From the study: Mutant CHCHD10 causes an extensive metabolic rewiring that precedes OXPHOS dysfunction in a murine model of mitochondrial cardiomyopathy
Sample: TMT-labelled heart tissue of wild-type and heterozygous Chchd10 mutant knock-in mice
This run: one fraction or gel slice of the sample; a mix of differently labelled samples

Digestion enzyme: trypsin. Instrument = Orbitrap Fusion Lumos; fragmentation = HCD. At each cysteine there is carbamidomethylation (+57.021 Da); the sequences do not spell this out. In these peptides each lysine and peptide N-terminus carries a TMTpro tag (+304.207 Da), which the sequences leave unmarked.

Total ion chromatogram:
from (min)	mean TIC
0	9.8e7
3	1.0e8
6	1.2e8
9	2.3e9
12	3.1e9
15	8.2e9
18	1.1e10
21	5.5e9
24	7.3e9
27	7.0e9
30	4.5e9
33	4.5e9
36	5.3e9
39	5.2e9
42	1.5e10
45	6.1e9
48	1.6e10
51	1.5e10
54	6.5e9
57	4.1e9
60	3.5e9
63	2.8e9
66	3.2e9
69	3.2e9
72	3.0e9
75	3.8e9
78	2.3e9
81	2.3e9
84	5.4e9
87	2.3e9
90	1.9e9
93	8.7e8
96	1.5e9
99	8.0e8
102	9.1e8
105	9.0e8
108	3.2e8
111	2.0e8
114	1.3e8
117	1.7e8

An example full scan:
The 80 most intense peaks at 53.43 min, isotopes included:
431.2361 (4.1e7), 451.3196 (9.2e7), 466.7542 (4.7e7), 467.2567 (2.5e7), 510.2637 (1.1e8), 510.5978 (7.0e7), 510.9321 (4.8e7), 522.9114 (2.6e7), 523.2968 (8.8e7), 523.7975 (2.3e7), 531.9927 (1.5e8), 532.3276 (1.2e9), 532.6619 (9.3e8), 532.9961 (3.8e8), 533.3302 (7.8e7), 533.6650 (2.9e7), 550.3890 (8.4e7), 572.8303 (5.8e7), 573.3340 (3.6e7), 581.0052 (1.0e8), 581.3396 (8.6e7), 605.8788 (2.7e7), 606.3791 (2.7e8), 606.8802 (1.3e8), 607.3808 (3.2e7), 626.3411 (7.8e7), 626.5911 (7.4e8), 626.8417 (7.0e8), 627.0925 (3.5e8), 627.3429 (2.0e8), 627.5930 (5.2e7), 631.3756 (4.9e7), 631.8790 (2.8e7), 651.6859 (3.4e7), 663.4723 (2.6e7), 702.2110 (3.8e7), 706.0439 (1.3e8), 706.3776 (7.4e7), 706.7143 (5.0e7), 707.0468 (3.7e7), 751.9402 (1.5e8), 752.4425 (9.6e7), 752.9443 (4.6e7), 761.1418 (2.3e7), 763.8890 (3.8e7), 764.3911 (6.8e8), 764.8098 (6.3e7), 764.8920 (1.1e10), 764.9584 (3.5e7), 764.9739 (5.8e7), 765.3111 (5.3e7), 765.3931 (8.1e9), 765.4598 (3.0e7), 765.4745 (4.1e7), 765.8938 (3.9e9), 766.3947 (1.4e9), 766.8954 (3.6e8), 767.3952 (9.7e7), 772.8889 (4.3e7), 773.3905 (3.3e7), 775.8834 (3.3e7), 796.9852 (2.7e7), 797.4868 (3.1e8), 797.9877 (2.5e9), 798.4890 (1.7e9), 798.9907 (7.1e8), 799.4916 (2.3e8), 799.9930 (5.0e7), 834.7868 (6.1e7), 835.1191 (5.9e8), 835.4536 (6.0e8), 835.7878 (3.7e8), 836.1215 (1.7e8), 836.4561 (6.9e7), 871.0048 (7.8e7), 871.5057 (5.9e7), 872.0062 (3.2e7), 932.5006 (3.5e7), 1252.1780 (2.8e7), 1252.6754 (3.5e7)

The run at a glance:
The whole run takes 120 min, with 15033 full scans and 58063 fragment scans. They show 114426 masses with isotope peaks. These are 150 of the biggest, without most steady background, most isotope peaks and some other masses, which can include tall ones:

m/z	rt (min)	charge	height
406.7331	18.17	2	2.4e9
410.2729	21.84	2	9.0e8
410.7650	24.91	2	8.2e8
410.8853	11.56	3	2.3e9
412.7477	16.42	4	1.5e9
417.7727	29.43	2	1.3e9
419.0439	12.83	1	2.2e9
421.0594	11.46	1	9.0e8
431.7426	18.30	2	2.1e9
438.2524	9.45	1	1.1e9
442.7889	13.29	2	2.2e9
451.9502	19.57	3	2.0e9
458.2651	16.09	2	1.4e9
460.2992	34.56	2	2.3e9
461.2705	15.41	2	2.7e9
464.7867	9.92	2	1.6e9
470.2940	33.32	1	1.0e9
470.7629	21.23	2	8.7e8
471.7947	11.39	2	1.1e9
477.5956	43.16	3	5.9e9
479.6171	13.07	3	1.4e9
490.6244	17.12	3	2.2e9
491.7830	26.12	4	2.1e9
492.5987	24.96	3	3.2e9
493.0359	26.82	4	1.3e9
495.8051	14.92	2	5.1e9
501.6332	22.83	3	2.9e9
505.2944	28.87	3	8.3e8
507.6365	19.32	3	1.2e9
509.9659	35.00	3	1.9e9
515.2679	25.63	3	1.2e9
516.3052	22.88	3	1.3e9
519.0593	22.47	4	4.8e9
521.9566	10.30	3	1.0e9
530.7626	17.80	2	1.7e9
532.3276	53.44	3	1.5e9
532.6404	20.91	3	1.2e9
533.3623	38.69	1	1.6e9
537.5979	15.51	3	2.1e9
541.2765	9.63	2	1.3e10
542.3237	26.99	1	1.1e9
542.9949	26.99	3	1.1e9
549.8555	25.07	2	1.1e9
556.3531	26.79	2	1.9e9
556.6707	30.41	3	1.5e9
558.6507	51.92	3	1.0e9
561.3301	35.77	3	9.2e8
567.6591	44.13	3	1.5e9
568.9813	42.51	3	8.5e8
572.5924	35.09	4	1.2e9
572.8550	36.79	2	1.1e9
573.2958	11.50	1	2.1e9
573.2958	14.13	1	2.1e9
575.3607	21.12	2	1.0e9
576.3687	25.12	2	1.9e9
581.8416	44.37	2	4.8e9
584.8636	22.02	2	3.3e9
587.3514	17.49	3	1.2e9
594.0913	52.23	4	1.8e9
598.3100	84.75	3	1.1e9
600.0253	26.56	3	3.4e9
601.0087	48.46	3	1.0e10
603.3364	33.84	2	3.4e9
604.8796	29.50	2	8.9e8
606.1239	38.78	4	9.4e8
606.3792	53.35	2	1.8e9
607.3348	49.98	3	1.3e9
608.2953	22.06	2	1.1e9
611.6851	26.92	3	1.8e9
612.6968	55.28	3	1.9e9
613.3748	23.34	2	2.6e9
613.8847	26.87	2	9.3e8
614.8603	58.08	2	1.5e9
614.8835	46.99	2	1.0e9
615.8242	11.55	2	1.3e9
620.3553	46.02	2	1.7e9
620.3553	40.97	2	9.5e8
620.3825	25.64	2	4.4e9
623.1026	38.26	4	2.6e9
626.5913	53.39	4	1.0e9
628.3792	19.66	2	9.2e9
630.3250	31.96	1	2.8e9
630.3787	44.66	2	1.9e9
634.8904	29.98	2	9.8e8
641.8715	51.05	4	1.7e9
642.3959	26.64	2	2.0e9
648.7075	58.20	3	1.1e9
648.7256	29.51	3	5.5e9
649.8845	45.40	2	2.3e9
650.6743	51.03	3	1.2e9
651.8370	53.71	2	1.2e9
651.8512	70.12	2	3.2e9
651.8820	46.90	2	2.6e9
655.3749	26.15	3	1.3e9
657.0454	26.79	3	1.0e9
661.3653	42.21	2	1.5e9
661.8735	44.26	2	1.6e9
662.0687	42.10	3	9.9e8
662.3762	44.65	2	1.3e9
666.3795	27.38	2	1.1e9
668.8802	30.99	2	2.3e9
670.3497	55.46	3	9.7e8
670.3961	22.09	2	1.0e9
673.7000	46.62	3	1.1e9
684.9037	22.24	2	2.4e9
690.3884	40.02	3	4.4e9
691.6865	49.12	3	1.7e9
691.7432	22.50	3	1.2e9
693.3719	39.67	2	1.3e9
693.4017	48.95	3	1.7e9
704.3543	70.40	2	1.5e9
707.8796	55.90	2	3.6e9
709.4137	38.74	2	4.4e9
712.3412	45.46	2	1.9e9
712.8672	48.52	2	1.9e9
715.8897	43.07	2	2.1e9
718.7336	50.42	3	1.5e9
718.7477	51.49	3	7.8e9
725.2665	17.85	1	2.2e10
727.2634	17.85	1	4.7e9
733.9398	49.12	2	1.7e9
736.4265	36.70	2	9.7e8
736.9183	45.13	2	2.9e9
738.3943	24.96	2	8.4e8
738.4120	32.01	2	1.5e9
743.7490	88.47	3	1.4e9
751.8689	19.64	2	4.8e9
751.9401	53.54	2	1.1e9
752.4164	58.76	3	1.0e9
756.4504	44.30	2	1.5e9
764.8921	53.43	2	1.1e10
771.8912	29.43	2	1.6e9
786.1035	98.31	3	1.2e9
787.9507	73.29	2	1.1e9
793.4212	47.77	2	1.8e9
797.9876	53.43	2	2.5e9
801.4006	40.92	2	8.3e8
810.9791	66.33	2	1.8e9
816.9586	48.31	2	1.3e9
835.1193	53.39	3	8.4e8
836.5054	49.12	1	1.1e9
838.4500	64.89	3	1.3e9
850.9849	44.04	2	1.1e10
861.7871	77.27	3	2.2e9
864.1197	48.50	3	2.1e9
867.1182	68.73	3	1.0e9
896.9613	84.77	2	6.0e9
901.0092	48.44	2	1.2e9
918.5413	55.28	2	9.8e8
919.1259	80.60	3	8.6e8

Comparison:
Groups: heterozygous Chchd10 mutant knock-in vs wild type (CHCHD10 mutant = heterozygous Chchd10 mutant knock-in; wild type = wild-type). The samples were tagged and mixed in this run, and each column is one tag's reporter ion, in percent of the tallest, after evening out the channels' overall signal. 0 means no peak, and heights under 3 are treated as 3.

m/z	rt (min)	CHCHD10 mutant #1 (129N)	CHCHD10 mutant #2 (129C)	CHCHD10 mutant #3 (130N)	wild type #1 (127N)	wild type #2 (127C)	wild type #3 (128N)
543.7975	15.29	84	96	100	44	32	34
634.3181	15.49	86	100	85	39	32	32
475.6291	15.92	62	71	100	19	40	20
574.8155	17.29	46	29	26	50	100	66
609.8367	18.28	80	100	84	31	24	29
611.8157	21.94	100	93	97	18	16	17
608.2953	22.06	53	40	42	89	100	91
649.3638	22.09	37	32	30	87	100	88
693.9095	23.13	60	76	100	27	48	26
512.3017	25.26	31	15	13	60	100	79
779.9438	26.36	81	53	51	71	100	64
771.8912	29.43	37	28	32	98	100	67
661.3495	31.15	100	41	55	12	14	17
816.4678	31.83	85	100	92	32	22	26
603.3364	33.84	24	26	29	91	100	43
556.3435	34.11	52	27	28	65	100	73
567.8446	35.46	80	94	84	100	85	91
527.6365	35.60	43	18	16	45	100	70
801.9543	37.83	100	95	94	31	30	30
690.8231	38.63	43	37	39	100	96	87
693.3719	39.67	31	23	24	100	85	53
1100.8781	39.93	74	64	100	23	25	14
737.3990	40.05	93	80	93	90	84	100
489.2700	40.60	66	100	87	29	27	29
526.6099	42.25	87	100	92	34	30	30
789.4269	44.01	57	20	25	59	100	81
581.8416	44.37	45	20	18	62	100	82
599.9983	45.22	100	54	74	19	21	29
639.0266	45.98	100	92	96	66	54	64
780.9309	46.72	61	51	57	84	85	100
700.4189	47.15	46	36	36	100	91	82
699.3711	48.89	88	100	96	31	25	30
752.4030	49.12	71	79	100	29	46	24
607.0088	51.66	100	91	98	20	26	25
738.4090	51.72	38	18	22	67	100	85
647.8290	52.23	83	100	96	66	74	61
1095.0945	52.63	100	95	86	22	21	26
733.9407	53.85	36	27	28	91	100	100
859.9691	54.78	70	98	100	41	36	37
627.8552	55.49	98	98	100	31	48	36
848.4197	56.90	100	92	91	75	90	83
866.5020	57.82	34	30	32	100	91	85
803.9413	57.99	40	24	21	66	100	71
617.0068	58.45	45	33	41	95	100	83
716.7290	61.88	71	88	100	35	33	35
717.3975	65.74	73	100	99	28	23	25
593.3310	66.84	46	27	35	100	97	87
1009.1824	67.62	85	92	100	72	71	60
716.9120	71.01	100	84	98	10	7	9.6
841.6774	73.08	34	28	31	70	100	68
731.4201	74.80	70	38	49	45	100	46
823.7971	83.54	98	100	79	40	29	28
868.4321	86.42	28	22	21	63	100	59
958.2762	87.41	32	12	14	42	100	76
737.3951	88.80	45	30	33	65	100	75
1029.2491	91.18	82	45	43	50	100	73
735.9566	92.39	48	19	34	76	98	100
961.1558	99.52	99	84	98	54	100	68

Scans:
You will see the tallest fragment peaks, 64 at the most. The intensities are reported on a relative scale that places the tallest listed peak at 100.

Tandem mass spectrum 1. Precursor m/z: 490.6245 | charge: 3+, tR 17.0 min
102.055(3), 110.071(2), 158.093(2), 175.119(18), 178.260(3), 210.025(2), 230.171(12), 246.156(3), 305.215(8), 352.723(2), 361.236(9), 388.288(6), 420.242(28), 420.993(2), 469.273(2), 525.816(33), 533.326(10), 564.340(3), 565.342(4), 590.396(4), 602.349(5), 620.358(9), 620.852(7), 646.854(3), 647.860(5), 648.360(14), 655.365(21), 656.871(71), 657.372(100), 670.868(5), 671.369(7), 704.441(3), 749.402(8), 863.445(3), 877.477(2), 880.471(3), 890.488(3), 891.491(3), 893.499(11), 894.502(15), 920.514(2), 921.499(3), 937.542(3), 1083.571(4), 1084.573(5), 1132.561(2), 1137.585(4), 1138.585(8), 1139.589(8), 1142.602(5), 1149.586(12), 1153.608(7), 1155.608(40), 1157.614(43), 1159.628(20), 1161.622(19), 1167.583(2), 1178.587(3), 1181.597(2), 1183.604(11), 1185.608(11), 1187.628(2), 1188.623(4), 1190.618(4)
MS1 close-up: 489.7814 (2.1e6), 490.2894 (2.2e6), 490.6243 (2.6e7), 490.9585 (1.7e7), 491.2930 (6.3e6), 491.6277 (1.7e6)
Candidate sequences:
1. DISENKR	99%
Peaks accounted for:
102.055	imm E
158.093	y1-NH3
175.119	y1
305.215	tag ion
352.723	y3-NH3^2
361.236	y3^2
420.242	b1
469.273	y5^2
525.816	y6^2
533.326	b2
590.396	y2-NH3
602.349	b3-H2O
620.358	b3
704.441	y3-NH3
749.402	b4
863.445	b5
920.514	y5-NH3
937.542	y5

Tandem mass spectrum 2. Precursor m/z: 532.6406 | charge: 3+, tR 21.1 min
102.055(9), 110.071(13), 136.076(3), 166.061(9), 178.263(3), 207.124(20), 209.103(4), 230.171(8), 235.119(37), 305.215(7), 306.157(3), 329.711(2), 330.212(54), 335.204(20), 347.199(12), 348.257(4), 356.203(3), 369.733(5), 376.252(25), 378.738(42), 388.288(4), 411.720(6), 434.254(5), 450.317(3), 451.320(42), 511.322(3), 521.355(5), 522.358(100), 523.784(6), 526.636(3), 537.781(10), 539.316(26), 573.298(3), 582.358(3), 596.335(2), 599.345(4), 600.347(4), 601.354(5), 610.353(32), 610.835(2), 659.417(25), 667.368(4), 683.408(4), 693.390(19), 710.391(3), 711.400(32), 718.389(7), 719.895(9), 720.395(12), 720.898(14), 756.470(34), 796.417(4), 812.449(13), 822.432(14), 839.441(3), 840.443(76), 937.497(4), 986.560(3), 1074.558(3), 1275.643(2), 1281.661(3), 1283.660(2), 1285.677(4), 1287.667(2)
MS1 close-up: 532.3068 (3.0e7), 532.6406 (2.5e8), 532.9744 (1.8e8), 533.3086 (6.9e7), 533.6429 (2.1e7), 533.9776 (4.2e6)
Candidate sequences:
1. AYATEPHAK	99%
Peaks accounted for:
102.055	imm E
110.071	imm H
136.076	imm Y
207.124	internal PH-CO
209.103	internal HA
235.119	internal PH
305.215	tag ion
306.157	internal PHA
330.212	y3^2
348.257	a1
376.252	b1
378.738	y4^2
434.254	y5-H2O^2
451.320	y1
511.322	a2
522.358	y2
526.636	prec-H2O^3
537.781	b7^2
539.316	b2
573.298	b8^2
582.358	a3
610.353	b3
610.835	y8^2
659.417	y3
683.408	a4
693.390	b4-H2O
711.400	b4
756.470	y4
812.449	a5
822.432	b5-H2O
840.443	b5
937.497	b6
986.560	y6
1074.558	b7

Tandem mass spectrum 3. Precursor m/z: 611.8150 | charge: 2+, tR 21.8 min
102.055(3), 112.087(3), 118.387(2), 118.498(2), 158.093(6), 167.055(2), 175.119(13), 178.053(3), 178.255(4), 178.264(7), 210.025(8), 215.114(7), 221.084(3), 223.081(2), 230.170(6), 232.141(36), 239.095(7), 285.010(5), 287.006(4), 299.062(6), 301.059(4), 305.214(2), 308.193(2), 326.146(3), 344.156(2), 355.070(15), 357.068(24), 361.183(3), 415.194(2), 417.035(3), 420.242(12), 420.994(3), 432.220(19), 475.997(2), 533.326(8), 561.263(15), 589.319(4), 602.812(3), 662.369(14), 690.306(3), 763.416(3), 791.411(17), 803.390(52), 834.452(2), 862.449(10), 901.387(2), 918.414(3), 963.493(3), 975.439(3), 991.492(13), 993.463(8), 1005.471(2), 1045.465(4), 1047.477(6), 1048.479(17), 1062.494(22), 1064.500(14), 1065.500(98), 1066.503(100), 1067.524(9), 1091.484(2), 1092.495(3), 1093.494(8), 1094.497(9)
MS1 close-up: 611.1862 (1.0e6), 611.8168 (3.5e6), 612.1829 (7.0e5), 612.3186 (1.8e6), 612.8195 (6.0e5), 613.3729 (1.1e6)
Candidate sequences:
1. DLEEAEGR	99%
Peaks accounted for:
102.055	imm E
112.087	imm R-NH3
158.093	y1-NH3
175.119	y1
215.114	y2-NH3
232.141	y2
305.214	tag ion
344.156	y3-NH3
361.183	y3
415.194	y4-NH3
420.242	b1
432.220	y4
533.326	b2
561.263	y5
602.812	prec-H2O^2
662.369	b3
690.306	y6
763.416	a4
791.411	b4
803.390	y7
834.452	a5
862.449	b5
963.493	a6
991.492	b6

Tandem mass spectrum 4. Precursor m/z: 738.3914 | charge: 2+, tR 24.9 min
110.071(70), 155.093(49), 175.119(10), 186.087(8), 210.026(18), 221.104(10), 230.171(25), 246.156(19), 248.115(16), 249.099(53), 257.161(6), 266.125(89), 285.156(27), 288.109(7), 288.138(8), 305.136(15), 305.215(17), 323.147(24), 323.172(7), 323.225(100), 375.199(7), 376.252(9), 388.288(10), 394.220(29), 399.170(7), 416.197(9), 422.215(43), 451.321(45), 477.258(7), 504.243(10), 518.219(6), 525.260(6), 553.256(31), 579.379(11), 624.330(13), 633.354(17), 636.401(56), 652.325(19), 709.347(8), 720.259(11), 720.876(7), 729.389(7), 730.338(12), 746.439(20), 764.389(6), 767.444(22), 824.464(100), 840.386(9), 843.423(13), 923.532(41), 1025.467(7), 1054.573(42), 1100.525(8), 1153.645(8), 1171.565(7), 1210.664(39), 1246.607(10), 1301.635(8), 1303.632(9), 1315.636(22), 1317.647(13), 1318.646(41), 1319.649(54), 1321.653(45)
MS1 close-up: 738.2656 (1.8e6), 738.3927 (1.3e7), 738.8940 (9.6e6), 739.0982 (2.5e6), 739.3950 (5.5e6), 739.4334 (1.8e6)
Candidate sequences:
1. AQELPEEEAR	90%
Peaks accounted for:
175.119	y1
246.156	y2
305.215	tag ion
375.199	y3
376.252	b1
422.215	y7^2
504.243	y4
633.354	b3
729.389	prec-H2O^2
730.338	y6
746.439	b4
843.423	y7
1100.525	y9

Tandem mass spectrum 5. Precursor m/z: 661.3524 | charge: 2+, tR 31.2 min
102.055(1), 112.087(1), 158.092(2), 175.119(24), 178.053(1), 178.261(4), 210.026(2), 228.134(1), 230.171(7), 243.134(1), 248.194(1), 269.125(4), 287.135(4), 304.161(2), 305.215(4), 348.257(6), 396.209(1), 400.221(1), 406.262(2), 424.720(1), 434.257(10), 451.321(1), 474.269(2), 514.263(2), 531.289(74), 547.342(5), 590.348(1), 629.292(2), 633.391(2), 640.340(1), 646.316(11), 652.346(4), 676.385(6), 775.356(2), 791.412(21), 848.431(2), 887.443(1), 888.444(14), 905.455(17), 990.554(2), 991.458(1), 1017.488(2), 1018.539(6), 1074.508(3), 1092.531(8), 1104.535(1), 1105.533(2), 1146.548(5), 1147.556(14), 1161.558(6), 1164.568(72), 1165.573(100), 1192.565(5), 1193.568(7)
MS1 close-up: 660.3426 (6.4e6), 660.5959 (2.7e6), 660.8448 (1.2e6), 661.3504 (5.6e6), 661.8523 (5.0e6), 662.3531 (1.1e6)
Candidate sequences:
1. ELEDGGLER	99%
Peaks accounted for:
102.055	imm E
112.087	imm R-NH3
158.092	y1-NH3
175.119	y1
228.134	internal GGL
243.134	internal LE
287.135	y2-NH3
304.161	y2
305.215	tag ion
400.221	y3-NH3
406.262	a1
434.257	b1
474.269	y4
514.263	y5-NH3
531.289	y5
547.342	b2
629.292	y6-NH3
646.316	y6
652.346	prec-H2O^2
676.385	b3
775.356	y7
791.412	b4
848.431	b5
887.443	b6-H2O
888.444	y8
905.455	b6
1018.539	b7

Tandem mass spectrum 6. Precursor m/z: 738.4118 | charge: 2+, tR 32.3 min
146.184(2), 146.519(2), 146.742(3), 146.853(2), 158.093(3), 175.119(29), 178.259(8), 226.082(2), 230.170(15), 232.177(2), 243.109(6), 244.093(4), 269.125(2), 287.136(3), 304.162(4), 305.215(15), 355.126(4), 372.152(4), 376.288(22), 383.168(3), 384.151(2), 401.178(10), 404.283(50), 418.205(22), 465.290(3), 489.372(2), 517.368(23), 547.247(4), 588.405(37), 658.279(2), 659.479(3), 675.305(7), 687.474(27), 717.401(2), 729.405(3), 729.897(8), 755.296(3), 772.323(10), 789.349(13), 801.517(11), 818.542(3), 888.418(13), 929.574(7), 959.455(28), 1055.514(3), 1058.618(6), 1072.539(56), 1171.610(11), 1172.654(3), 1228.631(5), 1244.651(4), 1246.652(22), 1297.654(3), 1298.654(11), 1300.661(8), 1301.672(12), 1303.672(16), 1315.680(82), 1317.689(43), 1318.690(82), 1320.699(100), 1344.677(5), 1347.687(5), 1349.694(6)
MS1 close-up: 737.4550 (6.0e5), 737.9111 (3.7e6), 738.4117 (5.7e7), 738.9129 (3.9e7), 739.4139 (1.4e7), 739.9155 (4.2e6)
Candidate sequences:
1. VLAVNQENER	99%
Peaks accounted for:
158.093	y1-NH3
175.119	y1
226.082	internal EN-H2O
243.109	internal NQ
244.093	internal EN
287.136	y2-NH3
304.162	y2
305.215	tag ion
372.152	internal NQE
376.288	a1
401.178	y3-NH3
404.283	b1
418.205	y3
489.372	a2
517.368	b2
547.247	y4
588.405	b3
658.279	y5-NH3
659.479	a4
675.305	y5
687.474	b4
729.405	prec-H2O^2
729.897	prec-NH3^2
772.323	y6-NH3
789.349	y6
801.517	b5
888.418	y7
929.574	b6
959.455	y8
1055.514	y9-NH3
1058.618	b7
1072.539	y9
1172.654	b8

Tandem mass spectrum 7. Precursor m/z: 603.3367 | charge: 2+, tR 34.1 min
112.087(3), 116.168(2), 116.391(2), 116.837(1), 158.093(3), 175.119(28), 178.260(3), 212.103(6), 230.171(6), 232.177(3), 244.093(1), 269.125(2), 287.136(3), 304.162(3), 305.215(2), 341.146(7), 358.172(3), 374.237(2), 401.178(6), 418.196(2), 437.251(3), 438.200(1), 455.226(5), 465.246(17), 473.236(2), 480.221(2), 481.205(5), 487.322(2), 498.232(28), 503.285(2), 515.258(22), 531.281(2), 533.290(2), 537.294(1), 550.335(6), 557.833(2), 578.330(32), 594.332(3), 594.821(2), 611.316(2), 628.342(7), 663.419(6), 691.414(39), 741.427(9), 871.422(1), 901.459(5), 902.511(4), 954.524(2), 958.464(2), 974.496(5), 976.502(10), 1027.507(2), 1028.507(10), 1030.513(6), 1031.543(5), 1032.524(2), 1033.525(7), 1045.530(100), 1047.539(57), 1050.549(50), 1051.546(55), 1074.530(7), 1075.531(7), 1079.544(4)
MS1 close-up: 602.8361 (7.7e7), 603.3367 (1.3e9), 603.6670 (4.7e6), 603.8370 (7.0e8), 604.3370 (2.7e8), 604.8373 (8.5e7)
Candidate sequences:
1. CIIPNER	95%
Peaks accounted for:
112.087	imm R-NH3
158.093	y1-NH3
175.119	y1
287.136	y2-NH3
304.162	y2
305.215	tag ion
341.146	internal PNE
401.178	y3-NH3
437.251	a1
465.246	b1
498.232	y4-NH3
515.258	y4
550.335	a2
578.330	b2
594.332	prec-H2O^2
594.821	prec-NH3^2
611.316	y5-NH3
628.342	y5
663.419	a3
691.414	b3
741.427	y6
902.511	b5

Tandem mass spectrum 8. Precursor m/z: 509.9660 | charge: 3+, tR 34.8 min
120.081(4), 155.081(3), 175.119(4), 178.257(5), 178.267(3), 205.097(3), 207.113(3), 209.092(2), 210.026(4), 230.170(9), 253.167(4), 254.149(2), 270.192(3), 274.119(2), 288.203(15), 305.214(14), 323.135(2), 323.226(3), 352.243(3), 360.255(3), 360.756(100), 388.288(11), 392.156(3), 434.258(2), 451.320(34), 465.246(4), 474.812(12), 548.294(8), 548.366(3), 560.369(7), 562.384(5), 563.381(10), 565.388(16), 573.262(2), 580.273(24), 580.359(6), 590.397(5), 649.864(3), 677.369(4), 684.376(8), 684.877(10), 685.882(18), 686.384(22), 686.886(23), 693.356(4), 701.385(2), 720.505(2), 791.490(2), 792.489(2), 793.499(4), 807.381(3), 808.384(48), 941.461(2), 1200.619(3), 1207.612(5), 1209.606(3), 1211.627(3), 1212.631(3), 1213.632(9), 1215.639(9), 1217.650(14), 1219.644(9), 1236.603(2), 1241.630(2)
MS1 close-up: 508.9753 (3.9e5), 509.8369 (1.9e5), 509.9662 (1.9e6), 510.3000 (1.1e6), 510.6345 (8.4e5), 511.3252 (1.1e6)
Candidate sequences:
1. CDIDIRK	80%
Peaks accounted for:
270.192	internal IR
305.214	tag ion
352.243	y3-NH3^2
360.756	y3^2
451.320	y1
465.246	b1
474.812	y5^2
580.273	b2
590.397	y2-NH3
693.356	b3
720.505	y3
808.384	b4

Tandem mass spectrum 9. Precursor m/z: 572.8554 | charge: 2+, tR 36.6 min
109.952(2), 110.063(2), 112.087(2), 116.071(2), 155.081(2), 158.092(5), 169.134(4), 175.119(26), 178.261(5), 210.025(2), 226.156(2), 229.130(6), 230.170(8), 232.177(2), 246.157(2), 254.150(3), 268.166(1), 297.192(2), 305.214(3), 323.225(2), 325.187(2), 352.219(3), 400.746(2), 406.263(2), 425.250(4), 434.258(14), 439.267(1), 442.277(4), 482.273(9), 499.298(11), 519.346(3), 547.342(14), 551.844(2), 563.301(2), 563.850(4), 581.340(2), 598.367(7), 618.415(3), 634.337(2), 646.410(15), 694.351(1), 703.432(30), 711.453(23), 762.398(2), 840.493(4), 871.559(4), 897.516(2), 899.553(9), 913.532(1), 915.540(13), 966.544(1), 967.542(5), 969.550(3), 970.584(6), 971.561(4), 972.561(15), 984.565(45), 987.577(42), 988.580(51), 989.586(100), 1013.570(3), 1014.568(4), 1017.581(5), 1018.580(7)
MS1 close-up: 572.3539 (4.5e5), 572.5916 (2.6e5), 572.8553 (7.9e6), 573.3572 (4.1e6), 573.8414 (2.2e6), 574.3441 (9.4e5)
Candidate sequences:
1. ELVGPVAR	99%
Peaks accounted for:
112.087	imm R-NH3
158.092	y1-NH3
175.119	y1
229.130	y2-NH3
246.157	y2
254.150	internal VGP
268.166	internal PVA
305.214	tag ion
325.187	internal GPVA
406.263	a1
425.250	y4-NH3
434.258	b1
442.277	y4
482.273	y5-NH3
499.298	y5
519.346	a2
547.342	b2
563.850	prec-H2O^2
581.340	y6-NH3
598.367	y6
618.415	a3
646.410	b3
703.432	b4
711.453	y7
871.559	a6
899.553	b6
970.584	b7

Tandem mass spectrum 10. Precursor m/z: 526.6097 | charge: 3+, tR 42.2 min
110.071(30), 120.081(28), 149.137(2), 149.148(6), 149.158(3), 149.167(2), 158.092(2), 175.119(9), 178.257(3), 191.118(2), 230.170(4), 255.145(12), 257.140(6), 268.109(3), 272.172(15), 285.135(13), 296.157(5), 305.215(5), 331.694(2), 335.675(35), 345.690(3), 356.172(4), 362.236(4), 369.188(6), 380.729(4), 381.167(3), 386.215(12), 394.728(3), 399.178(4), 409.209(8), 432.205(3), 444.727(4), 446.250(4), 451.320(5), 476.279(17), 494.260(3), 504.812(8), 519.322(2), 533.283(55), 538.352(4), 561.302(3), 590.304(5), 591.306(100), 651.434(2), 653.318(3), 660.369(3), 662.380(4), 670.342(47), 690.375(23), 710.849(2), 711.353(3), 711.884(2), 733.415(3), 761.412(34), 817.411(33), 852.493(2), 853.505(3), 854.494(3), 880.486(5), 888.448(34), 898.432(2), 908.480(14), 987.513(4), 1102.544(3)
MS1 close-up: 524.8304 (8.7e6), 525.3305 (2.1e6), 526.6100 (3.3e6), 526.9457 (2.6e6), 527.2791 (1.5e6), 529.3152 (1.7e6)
Candidate sequences:
1. GNDVAFHFNPR	99%
Peaks accounted for:
110.071	imm H
120.081	imm F
158.092	y1-NH3
175.119	y1
255.145	y2-NH3
257.140	internal FH-CO
272.172	y2
285.135	internal FH
305.215	tag ion
335.675	y5^2
356.172	internal AFH
362.236	b1
369.188	y3-NH3
386.215	y3
399.178	internal HFN
409.209	y6^2
432.205	internal FHF
444.727	y7^2
476.279	b2
494.260	y8^2
533.283	y4
591.306	b3
653.318	y5-NH3
662.380	a4
670.342	y5
690.375	b4
733.415	a5
761.412	b5
817.411	y6
880.486	a6
888.448	y7
908.480	b6
987.513	y8
1102.544	y9

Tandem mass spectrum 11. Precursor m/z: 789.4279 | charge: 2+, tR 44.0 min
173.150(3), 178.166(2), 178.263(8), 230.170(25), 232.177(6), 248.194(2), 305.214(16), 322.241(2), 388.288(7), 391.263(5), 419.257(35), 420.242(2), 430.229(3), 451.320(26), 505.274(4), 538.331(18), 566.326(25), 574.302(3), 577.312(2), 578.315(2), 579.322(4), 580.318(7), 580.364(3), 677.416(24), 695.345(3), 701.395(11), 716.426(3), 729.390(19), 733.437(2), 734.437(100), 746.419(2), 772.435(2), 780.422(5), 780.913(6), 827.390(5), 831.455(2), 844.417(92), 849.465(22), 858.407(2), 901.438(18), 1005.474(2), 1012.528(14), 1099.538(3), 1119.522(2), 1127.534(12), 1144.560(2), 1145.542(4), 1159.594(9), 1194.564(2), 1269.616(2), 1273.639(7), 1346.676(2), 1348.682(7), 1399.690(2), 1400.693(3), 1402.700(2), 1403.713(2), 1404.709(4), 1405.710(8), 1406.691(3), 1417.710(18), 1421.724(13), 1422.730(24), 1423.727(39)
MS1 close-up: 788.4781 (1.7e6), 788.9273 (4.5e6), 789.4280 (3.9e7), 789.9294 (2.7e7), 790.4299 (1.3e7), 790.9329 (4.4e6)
Candidate sequences:
1. NFYDGPEK	99%
Peaks accounted for:
305.214	tag ion
391.263	a1
419.257	b1
451.320	y1
538.331	a2
566.326	b2
580.364	y2
677.416	y3
701.395	a3
716.426	y4-H2O
729.390	b3
734.437	y4
780.422	prec-H2O^2
780.913	prec-NH3^2
827.390	b4-NH3
831.455	y5-H2O
844.417	b4
849.465	y5
901.438	b5
1012.528	y6
1099.538	a7
1127.534	b7
1159.594	y7

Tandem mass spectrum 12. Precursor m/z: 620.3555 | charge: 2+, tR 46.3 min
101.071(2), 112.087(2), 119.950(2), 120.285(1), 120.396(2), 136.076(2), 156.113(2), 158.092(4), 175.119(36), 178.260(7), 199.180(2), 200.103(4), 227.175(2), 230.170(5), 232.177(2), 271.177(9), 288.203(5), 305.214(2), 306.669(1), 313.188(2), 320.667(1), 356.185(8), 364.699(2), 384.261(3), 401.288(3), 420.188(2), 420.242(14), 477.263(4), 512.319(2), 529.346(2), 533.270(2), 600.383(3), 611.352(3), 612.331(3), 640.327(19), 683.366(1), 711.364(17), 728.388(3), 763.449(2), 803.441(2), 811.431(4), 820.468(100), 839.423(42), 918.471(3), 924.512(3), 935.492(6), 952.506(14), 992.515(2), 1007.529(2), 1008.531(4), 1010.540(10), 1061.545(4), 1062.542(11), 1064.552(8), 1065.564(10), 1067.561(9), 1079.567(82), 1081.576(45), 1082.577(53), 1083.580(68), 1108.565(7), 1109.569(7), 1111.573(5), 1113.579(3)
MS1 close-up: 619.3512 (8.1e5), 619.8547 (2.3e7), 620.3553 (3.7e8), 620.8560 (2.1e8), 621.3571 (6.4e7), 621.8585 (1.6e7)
Candidate sequences:
1. DGYAQILR	99%
Peaks accounted for:
101.071	imm Q
112.087	imm R-NH3
136.076	imm Y
158.092	y1-NH3
175.119	y1
199.180	internal IL-CO
200.103	internal AQ
227.175	internal IL
271.177	y2-NH3
288.203	y2
305.214	tag ion
313.188	internal AQI
384.261	y3-NH3
401.288	y3
420.188	internal GYAQ
420.242	b1
477.263	b2
512.319	y4-NH3
529.346	y4
600.383	y5
611.352	prec-H2O^2
612.331	a3
640.327	b3
683.366	a4
711.364	b4
763.449	y6
803.441	y7-NH3
811.431	a5
820.468	y7
839.423	b5
924.512	a6
952.506	b6

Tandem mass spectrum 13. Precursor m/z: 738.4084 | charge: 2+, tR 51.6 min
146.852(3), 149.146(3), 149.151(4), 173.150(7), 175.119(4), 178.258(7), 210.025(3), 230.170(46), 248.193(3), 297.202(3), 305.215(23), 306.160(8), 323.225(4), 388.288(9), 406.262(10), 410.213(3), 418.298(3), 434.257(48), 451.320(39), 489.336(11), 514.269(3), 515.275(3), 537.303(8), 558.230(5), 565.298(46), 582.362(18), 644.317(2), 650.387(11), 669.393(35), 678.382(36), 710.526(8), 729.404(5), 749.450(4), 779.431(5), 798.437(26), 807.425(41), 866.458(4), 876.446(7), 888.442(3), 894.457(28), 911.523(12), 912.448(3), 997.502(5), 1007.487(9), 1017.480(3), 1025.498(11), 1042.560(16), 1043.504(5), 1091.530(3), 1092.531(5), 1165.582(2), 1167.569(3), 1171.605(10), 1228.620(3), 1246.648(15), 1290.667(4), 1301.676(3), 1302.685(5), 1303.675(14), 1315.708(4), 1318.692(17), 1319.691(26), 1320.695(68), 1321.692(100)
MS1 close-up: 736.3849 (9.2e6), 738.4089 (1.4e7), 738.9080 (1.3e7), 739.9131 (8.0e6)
Candidate sequences:
1. EMIESMK	99%
Peaks accounted for:
305.215	tag ion
406.262	a1
434.257	b1
451.320	y1
537.303	a2
565.298	b2
582.362	y2
650.387	a3
669.393	y3
678.382	b3
729.404	prec-H2O^2
779.431	a4
798.437	y4
807.425	b4
866.458	a5
876.446	b5-H2O
894.457	b5
911.523	y5
997.502	a6
1007.487	b6-H2O
1025.498	b6
1042.560	y6

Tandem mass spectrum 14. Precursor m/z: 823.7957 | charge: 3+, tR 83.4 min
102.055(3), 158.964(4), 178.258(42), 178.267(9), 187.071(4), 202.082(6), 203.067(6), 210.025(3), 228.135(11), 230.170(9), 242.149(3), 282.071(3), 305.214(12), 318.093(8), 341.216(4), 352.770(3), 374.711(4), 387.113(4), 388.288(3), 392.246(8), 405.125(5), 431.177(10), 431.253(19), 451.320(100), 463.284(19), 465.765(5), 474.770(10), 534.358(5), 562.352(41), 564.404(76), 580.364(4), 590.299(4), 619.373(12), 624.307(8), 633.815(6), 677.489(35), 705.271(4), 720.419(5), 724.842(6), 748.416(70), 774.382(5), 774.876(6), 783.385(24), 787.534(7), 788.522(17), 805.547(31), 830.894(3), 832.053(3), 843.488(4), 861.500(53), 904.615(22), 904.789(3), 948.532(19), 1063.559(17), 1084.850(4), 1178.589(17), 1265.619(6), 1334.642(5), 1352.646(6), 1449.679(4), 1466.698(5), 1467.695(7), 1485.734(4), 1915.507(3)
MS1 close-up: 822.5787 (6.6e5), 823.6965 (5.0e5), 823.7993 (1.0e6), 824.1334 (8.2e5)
Candidate sequences:
1. SAVGELSDDSSNVVQLIK	99%
Peaks accounted for:
102.055	imm E
187.071	internal GE
202.082	internal SN
203.067	internal SD
228.135	internal VQ
242.149	internal QL
305.214	tag ion
318.093	internal SDD
341.216	internal VQL
392.246	b1
405.125	internal SDDS
431.177	internal LSDD
451.320	y1
463.284	b2
534.358	a3
562.352	b3
564.404	y2
619.373	b4
677.489	y3
720.419	a5
748.416	b5
787.534	y4-H2O
788.522	y4-NH3
805.547	y4
843.488	b6-H2O
861.500	b6
904.615	y5
948.532	b7
1063.559	b8
1178.589	b9
1265.619	b10
1334.642	b11-H2O
1352.646	b11
1449.679	b12-NH3
1466.698	b12
1467.695	b12 iso1

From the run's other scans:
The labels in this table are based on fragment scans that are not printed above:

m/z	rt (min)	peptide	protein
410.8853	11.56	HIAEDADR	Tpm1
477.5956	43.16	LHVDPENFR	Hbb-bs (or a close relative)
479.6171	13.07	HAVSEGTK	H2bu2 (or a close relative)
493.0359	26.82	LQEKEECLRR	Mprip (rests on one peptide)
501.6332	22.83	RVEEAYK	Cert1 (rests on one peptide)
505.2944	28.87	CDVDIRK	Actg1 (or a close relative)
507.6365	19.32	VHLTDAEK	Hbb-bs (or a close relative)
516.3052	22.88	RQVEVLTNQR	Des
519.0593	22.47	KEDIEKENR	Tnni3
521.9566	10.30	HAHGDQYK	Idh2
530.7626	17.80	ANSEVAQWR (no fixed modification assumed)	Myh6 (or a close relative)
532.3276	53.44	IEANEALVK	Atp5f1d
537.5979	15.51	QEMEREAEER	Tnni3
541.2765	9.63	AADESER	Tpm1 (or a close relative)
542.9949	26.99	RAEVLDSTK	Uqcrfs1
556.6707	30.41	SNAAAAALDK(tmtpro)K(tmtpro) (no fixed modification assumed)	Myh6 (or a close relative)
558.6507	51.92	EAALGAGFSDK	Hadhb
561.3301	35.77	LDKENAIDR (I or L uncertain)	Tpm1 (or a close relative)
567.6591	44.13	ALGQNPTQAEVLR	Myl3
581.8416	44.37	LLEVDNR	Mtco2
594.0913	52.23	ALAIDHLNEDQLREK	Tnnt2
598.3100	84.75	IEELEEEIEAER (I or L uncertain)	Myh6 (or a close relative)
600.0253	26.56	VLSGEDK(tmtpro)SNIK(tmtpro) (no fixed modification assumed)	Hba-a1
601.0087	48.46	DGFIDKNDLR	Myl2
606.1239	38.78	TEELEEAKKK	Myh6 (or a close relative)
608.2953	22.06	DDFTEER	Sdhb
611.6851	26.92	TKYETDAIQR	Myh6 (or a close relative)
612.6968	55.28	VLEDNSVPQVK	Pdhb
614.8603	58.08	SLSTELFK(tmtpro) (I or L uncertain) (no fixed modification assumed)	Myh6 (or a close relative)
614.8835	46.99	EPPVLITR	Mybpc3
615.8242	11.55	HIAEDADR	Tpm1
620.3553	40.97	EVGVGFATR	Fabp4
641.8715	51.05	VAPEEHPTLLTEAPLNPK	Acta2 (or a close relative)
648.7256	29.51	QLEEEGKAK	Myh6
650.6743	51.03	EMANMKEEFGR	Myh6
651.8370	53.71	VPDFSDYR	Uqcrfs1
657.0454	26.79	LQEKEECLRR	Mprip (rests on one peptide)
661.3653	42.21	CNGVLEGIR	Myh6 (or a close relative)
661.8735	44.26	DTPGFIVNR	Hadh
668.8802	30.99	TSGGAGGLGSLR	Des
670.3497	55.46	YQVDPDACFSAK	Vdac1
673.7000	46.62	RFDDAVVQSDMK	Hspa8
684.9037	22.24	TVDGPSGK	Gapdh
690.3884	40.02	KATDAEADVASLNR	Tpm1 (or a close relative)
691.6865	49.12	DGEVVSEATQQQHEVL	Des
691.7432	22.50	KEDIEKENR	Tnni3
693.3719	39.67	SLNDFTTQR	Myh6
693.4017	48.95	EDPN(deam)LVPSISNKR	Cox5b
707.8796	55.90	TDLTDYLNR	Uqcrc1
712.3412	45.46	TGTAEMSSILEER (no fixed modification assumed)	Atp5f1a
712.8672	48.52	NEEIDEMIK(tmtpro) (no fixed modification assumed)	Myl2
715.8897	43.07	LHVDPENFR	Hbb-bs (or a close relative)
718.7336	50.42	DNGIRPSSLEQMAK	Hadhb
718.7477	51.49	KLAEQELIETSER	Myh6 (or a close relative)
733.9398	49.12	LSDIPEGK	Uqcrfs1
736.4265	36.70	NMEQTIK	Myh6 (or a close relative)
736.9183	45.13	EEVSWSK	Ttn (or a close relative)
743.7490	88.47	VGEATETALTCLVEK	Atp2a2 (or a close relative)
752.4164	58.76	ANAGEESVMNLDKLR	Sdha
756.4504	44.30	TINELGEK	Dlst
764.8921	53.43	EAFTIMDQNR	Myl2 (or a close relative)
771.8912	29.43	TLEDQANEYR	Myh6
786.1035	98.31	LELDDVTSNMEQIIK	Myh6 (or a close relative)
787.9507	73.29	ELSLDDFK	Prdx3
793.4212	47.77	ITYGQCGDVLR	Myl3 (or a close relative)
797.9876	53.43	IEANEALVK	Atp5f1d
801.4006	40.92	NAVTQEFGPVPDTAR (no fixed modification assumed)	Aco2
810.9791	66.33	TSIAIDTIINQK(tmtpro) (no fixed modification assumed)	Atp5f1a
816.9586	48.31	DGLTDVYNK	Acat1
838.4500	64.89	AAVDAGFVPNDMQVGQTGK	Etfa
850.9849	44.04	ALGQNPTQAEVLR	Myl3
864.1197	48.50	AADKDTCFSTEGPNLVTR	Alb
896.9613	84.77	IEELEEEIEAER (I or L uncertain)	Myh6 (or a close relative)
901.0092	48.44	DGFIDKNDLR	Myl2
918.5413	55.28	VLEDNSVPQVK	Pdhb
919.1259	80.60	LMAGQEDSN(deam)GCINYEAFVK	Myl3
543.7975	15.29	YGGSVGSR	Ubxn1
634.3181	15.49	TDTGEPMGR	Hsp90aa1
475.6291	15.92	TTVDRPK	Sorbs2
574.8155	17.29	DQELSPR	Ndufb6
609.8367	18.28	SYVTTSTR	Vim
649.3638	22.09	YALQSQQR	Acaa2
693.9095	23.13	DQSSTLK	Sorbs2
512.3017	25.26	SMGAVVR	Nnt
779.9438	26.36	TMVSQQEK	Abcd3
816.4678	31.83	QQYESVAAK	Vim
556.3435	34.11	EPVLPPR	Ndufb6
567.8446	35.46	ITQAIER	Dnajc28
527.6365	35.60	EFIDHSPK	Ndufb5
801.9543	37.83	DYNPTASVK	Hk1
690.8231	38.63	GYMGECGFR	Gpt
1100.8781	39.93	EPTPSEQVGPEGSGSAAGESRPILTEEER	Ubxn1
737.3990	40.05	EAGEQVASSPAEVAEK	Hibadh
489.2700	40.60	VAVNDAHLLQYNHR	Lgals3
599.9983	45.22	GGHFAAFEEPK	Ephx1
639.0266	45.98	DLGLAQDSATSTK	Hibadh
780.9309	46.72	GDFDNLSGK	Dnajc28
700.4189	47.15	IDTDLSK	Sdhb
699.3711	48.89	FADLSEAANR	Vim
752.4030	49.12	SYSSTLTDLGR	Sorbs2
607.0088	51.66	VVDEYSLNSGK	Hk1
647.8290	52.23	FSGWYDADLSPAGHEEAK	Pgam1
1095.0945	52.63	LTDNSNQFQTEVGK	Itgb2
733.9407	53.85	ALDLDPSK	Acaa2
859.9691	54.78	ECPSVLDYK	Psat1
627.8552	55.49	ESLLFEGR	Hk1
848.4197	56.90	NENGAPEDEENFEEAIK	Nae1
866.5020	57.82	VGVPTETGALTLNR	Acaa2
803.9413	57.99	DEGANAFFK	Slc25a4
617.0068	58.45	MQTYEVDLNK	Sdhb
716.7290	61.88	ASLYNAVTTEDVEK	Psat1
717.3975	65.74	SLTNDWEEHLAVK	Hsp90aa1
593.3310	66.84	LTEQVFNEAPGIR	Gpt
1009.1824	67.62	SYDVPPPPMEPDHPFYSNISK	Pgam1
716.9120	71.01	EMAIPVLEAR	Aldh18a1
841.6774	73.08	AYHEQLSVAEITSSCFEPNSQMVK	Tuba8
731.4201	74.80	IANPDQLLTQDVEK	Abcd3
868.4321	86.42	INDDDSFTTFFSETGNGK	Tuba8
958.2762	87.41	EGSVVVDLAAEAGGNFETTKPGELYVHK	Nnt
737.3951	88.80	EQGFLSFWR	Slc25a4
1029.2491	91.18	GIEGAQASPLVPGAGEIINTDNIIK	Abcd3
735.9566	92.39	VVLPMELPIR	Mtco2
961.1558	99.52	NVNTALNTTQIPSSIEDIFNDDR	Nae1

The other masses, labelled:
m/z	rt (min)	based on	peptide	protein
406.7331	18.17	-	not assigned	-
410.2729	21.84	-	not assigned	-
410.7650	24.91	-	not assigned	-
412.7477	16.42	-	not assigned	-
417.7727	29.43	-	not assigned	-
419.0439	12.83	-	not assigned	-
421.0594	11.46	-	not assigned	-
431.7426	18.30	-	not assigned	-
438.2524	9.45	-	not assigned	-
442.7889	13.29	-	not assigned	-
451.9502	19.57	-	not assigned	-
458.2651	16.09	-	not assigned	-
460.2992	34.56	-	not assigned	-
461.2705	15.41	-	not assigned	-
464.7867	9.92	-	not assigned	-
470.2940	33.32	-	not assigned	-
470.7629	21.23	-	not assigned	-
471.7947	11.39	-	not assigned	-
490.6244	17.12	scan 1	DISENKR	Hspa8
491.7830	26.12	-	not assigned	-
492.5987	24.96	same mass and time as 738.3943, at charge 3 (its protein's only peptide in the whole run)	AQELPEEEAR	Sspn (rests on one peptide)
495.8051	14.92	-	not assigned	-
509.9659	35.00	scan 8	CDIDIRK (uncertain)	Acta2 (or a close relative), if the peptide is right
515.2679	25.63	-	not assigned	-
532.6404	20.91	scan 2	AYATEPHAK	Tnni3
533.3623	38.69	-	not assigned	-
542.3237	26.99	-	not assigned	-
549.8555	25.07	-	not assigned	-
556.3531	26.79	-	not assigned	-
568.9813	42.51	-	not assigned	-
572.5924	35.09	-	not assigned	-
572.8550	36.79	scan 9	ELVGPVAR	Acadvl
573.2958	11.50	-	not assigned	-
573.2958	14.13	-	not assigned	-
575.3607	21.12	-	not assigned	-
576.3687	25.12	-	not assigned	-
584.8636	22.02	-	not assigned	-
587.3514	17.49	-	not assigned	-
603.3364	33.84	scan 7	CIIPNER	Myh6
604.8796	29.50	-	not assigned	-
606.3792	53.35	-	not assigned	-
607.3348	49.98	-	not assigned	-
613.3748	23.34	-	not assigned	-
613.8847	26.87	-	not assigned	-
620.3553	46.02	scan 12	DGYAQILR	Aco2
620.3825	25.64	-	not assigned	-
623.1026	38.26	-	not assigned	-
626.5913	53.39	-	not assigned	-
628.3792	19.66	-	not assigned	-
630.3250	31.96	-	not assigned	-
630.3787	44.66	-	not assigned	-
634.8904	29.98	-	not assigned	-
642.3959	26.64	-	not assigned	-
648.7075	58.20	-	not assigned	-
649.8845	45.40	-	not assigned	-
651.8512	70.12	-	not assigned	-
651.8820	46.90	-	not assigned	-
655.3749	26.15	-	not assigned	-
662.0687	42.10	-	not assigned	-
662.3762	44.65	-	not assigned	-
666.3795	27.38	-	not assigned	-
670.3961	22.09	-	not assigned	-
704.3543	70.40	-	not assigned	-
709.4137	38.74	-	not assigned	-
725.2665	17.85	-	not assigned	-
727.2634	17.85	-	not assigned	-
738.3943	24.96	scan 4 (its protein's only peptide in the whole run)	AQELPEEEAR	Sspn (rests on one peptide)
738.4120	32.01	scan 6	VLAVNQENER	Actn2
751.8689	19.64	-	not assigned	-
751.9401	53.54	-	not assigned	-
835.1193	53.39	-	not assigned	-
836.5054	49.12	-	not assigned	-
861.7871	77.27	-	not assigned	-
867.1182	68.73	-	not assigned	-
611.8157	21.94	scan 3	DLEEAEGR	Aldh18a1
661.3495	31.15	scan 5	ELEDGGLER	Ephx1
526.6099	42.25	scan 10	GNDVAFHFNPR	Lgals3
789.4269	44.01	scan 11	NFYDGPEK	Ndufb5
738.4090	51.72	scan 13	EMIESMK	Nnt
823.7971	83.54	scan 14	SAVGELSDDSSNVVQLIK	Itgb2

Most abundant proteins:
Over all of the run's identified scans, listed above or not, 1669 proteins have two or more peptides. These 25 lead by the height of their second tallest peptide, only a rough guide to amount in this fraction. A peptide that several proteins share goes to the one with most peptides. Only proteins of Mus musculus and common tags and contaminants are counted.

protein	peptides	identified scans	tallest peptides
Myosin regulatory light chain 2, ventricular/cardiac muscle isoform (Myl2, P51667)	20	120	1.1e10 1.0e10 1.9e9
Myosin-6 (Myh6, Q02566)	189	502	7.8e9 6.0e9 5.5e9
Tropomyosin alpha-1 chain (Tpm1, P58771)	44	94	1.3e10 4.4e9 2.3e9
Albumin (Alb, P07724)	30	81	3.7e9 2.1e9 7.1e8
Glyceraldehyde-3-phosphate dehydrogenase (Gapdh, P16858)	12	32	2.4e9 2.1e9 4.9e7
ATP synthase F(1) complex subunit alpha, mitochondrial (Atp5f1a, Q03265)	42	101	3.0e9 1.9e9 1.8e9
Myosin light chain 3 (Myl3, P09542)	19	134	1.1e10 1.8e9 8.6e8
Actin, aortic smooth muscle (Acta2, P62737) (or a close relative)	38	109	1.9e9 1.7e9 5.1e8
Desmin (Des, P31001)	44	103	2.3e9 1.7e9 1.3e9
Beta-globin (Hbb-bs, A8DUK4)	23	64	5.9e9 1.2e9 2.1e8
Troponin I, cardiac muscle (Tnni3, P48787)	20	49	2.1e9 1.2e9 1.2e9
Creatine kinase M-type (Ckm, P07310)	17	43	1.6e9 1.2e9 2.9e8
Cytochrome b-c1 complex subunit Rieske, mitochondrial (Uqcrfs1, Q9CR68)	10	23	1.7e9 1.2e9 1.1e9
Heat shock cognate 71 kDa protein (Hspa8, P63017)	19	57	2.2e9 1.1e9 6.6e8
Trifunctional enzyme subunit beta, mitochondrial (Hadhb, Q99JY0)	14	31	1.5e9 1.0e9 1.5e8
Aconitate hydratase, mitochondrial (Aco2, Q99KI0)	39	66	1.7e9 8.3e8 1.9e8
Alpha-actinin-2 (Actn2, Q9JI91)	40	99	1.5e9 7.7e8 4.3e8
Myosin-binding protein C, cardiac-type (Mybpc3, O70468)	40	89	1.0e9 7.7e8 5.6e8
Fatty acid-binding protein, adipocyte (Fabp4, P04117)	10	15	9.5e8 7.6e8 5.3e7
NADH dehydrogenase [ubiquinone] flavoprotein 1, mitochondrial (Ndufv1, Q91YT0)	12	31	8.1e8 6.9e8 3.3e8
60 kDa heat shock protein, mitochondrial (Hspd1, P63038)	28	53	6.9e8 6.5e8 6.4e8
Alpha globin 1 (Hba-a1, Q91VB8)	16	36	3.4e9 6.3e8 9.2e7
ATP synthase F(1) complex catalytic subunit beta, mitochondrial (Atp5f1b, P56480)	42	112	8.3e8 6.1e8 3.8e8
Succinate dehydrogenase [ubiquinone] flavoprotein subunit, mitochondrial (Sdha, Q8K2B3)	19	46	1.0e9 6.0e8 5.3e8
Glycogen phosphorylase, muscle form (Pygm, Q9WUB3)	18	31	5.5e8 5.1e8 2.5e8

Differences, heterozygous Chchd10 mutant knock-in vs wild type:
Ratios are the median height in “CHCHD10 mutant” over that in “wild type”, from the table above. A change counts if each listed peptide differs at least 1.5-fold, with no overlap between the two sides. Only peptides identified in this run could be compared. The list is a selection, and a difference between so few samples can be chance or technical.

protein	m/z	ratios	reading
Delta-1-pyrroline-5-carboxylate synthase (Aldh18a1, Q9Z110)	611.8157, 716.9120	5.7, 10	higher in CHCHD10 mutant
Integrin beta-2 (Itgb2, P11835)	823.7971, 1095.0945	3.4, 4.3	higher in CHCHD10 mutant
Epoxide hydrolase 1 (Ephx1, Q9D379)	661.3495, 599.9983	3.9, 3.5	higher in CHCHD10 mutant
Heat shock protein HSP 90-alpha (Hsp90aa1, P07901)	717.3975, 634.3181	3.96, 2.7	higher in CHCHD10 mutant
Vimentin (Vim, P20152)	699.3711, 609.8367, 816.4678	3.2, 2.9, 3.5	higher in CHCHD10 mutant
Hexokinase-1 (Hk1, P17710)	607.0088, 627.8552, 801.9543	3.9, 2.7, 3.2	higher in CHCHD10 mutant
Galectin-3 (Lgals3, P16110)	526.6099, 489.2700	3.1, 3	higher in CHCHD10 mutant
UBX domain-containing protein 1 (Ubxn1, Q922Y1)	543.7975, 1100.8781	2.8, 3.2	higher in CHCHD10 mutant
Sorbin and SH3 domain-containing protein 2 (Sorbs2, Q3UTJ2)	752.4030, 693.9095, 475.6291	2.7, 2.8, 3.5	higher in CHCHD10 mutant
Phosphoserine aminotransferase (Psat1, Q99K85)	716.7290, 859.9691	2.5, 2.6	higher in CHCHD10 mutant
Phosphoglycerate mutase 1 (Pgam1, Q9DBJ1)	647.8290, 1009.1824	1.45, 1.3	no clear change
NEDD8-activating enzyme E1 regulatory subunit (Nae1, Q8VBW6)	848.4197, 961.1558	1.1, 1.4	no clear change
3-hydroxyisobutyrate dehydrogenase, mitochondrial (Hibadh, Q99L13)	639.0266, 737.3990	1.5, 1	no clear change
DnaJ homolog subfamily C member 28 (Dnajc28, Q8VCE1)	567.8446, 780.9309	0.92, 0.671	no clear change
ATP-binding cassette sub-family D member 3 (Abcd3, P55096)	731.4201, 1029.2491, 779.9438	1.1, 0.62, 0.75	no clear change
Succinate dehydrogenase [ubiquinone] iron-sulfur subunit, mitochondrial (Sdhb, Q9CQA3)	608.2953, 700.4189, 617.0068	0.46, 0.4, 0.43	lower in CHCHD10 mutant
NADH dehydrogenase [ubiquinone] 1 beta subcomplex subunit 6 (Ndufb6, Q3UIU2)	574.8155, 556.3435	0.44, 0.38	lower in CHCHD10 mutant
Tubulin alpha-8 chain (Tuba8, Q9JJZ2)	868.4321, 841.6774	0.35, 0.44	lower in CHCHD10 mutant
ADP/ATP translocase 1 (Slc25a4, P48962)	803.9413, 737.3951	0.34, 0.44	lower in CHCHD10 mutant
Alanine aminotransferase 1 (Gpt, Q8QZR5)	690.8231, 593.3310	0.41, 0.36	lower in CHCHD10 mutant
3-ketoacyl-CoA thiolase, mitochondrial (Acaa2, Q8BWT1)	649.3638, 733.9407, 866.5020	0.36, 0.28, 0.35	lower in CHCHD10 mutant
Cytochrome c oxidase subunit 2 (Mtco2, P00405)	581.8416, 735.9566	0.24, 0.35	lower in CHCHD10 mutant
Myosin-6 (Myh6, Q02566)	603.3364, 771.8912, 693.3719	0.29, 0.33, 0.28	lower in CHCHD10 mutant
NADH dehydrogenase [ubiquinone] 1 beta subcomplex subunit 5, mitochondrial (Ndufb5, Q9CQH3)	789.4269, 527.6365	0.31, 0.26	lower in CHCHD10 mutant
NAD(P) transhydrogenase, mitochondrial (Nnt, Q61941)	738.4090, 512.3017, 958.2762	0.26, 0.19, 0.18	lower in CHCHD10 mutant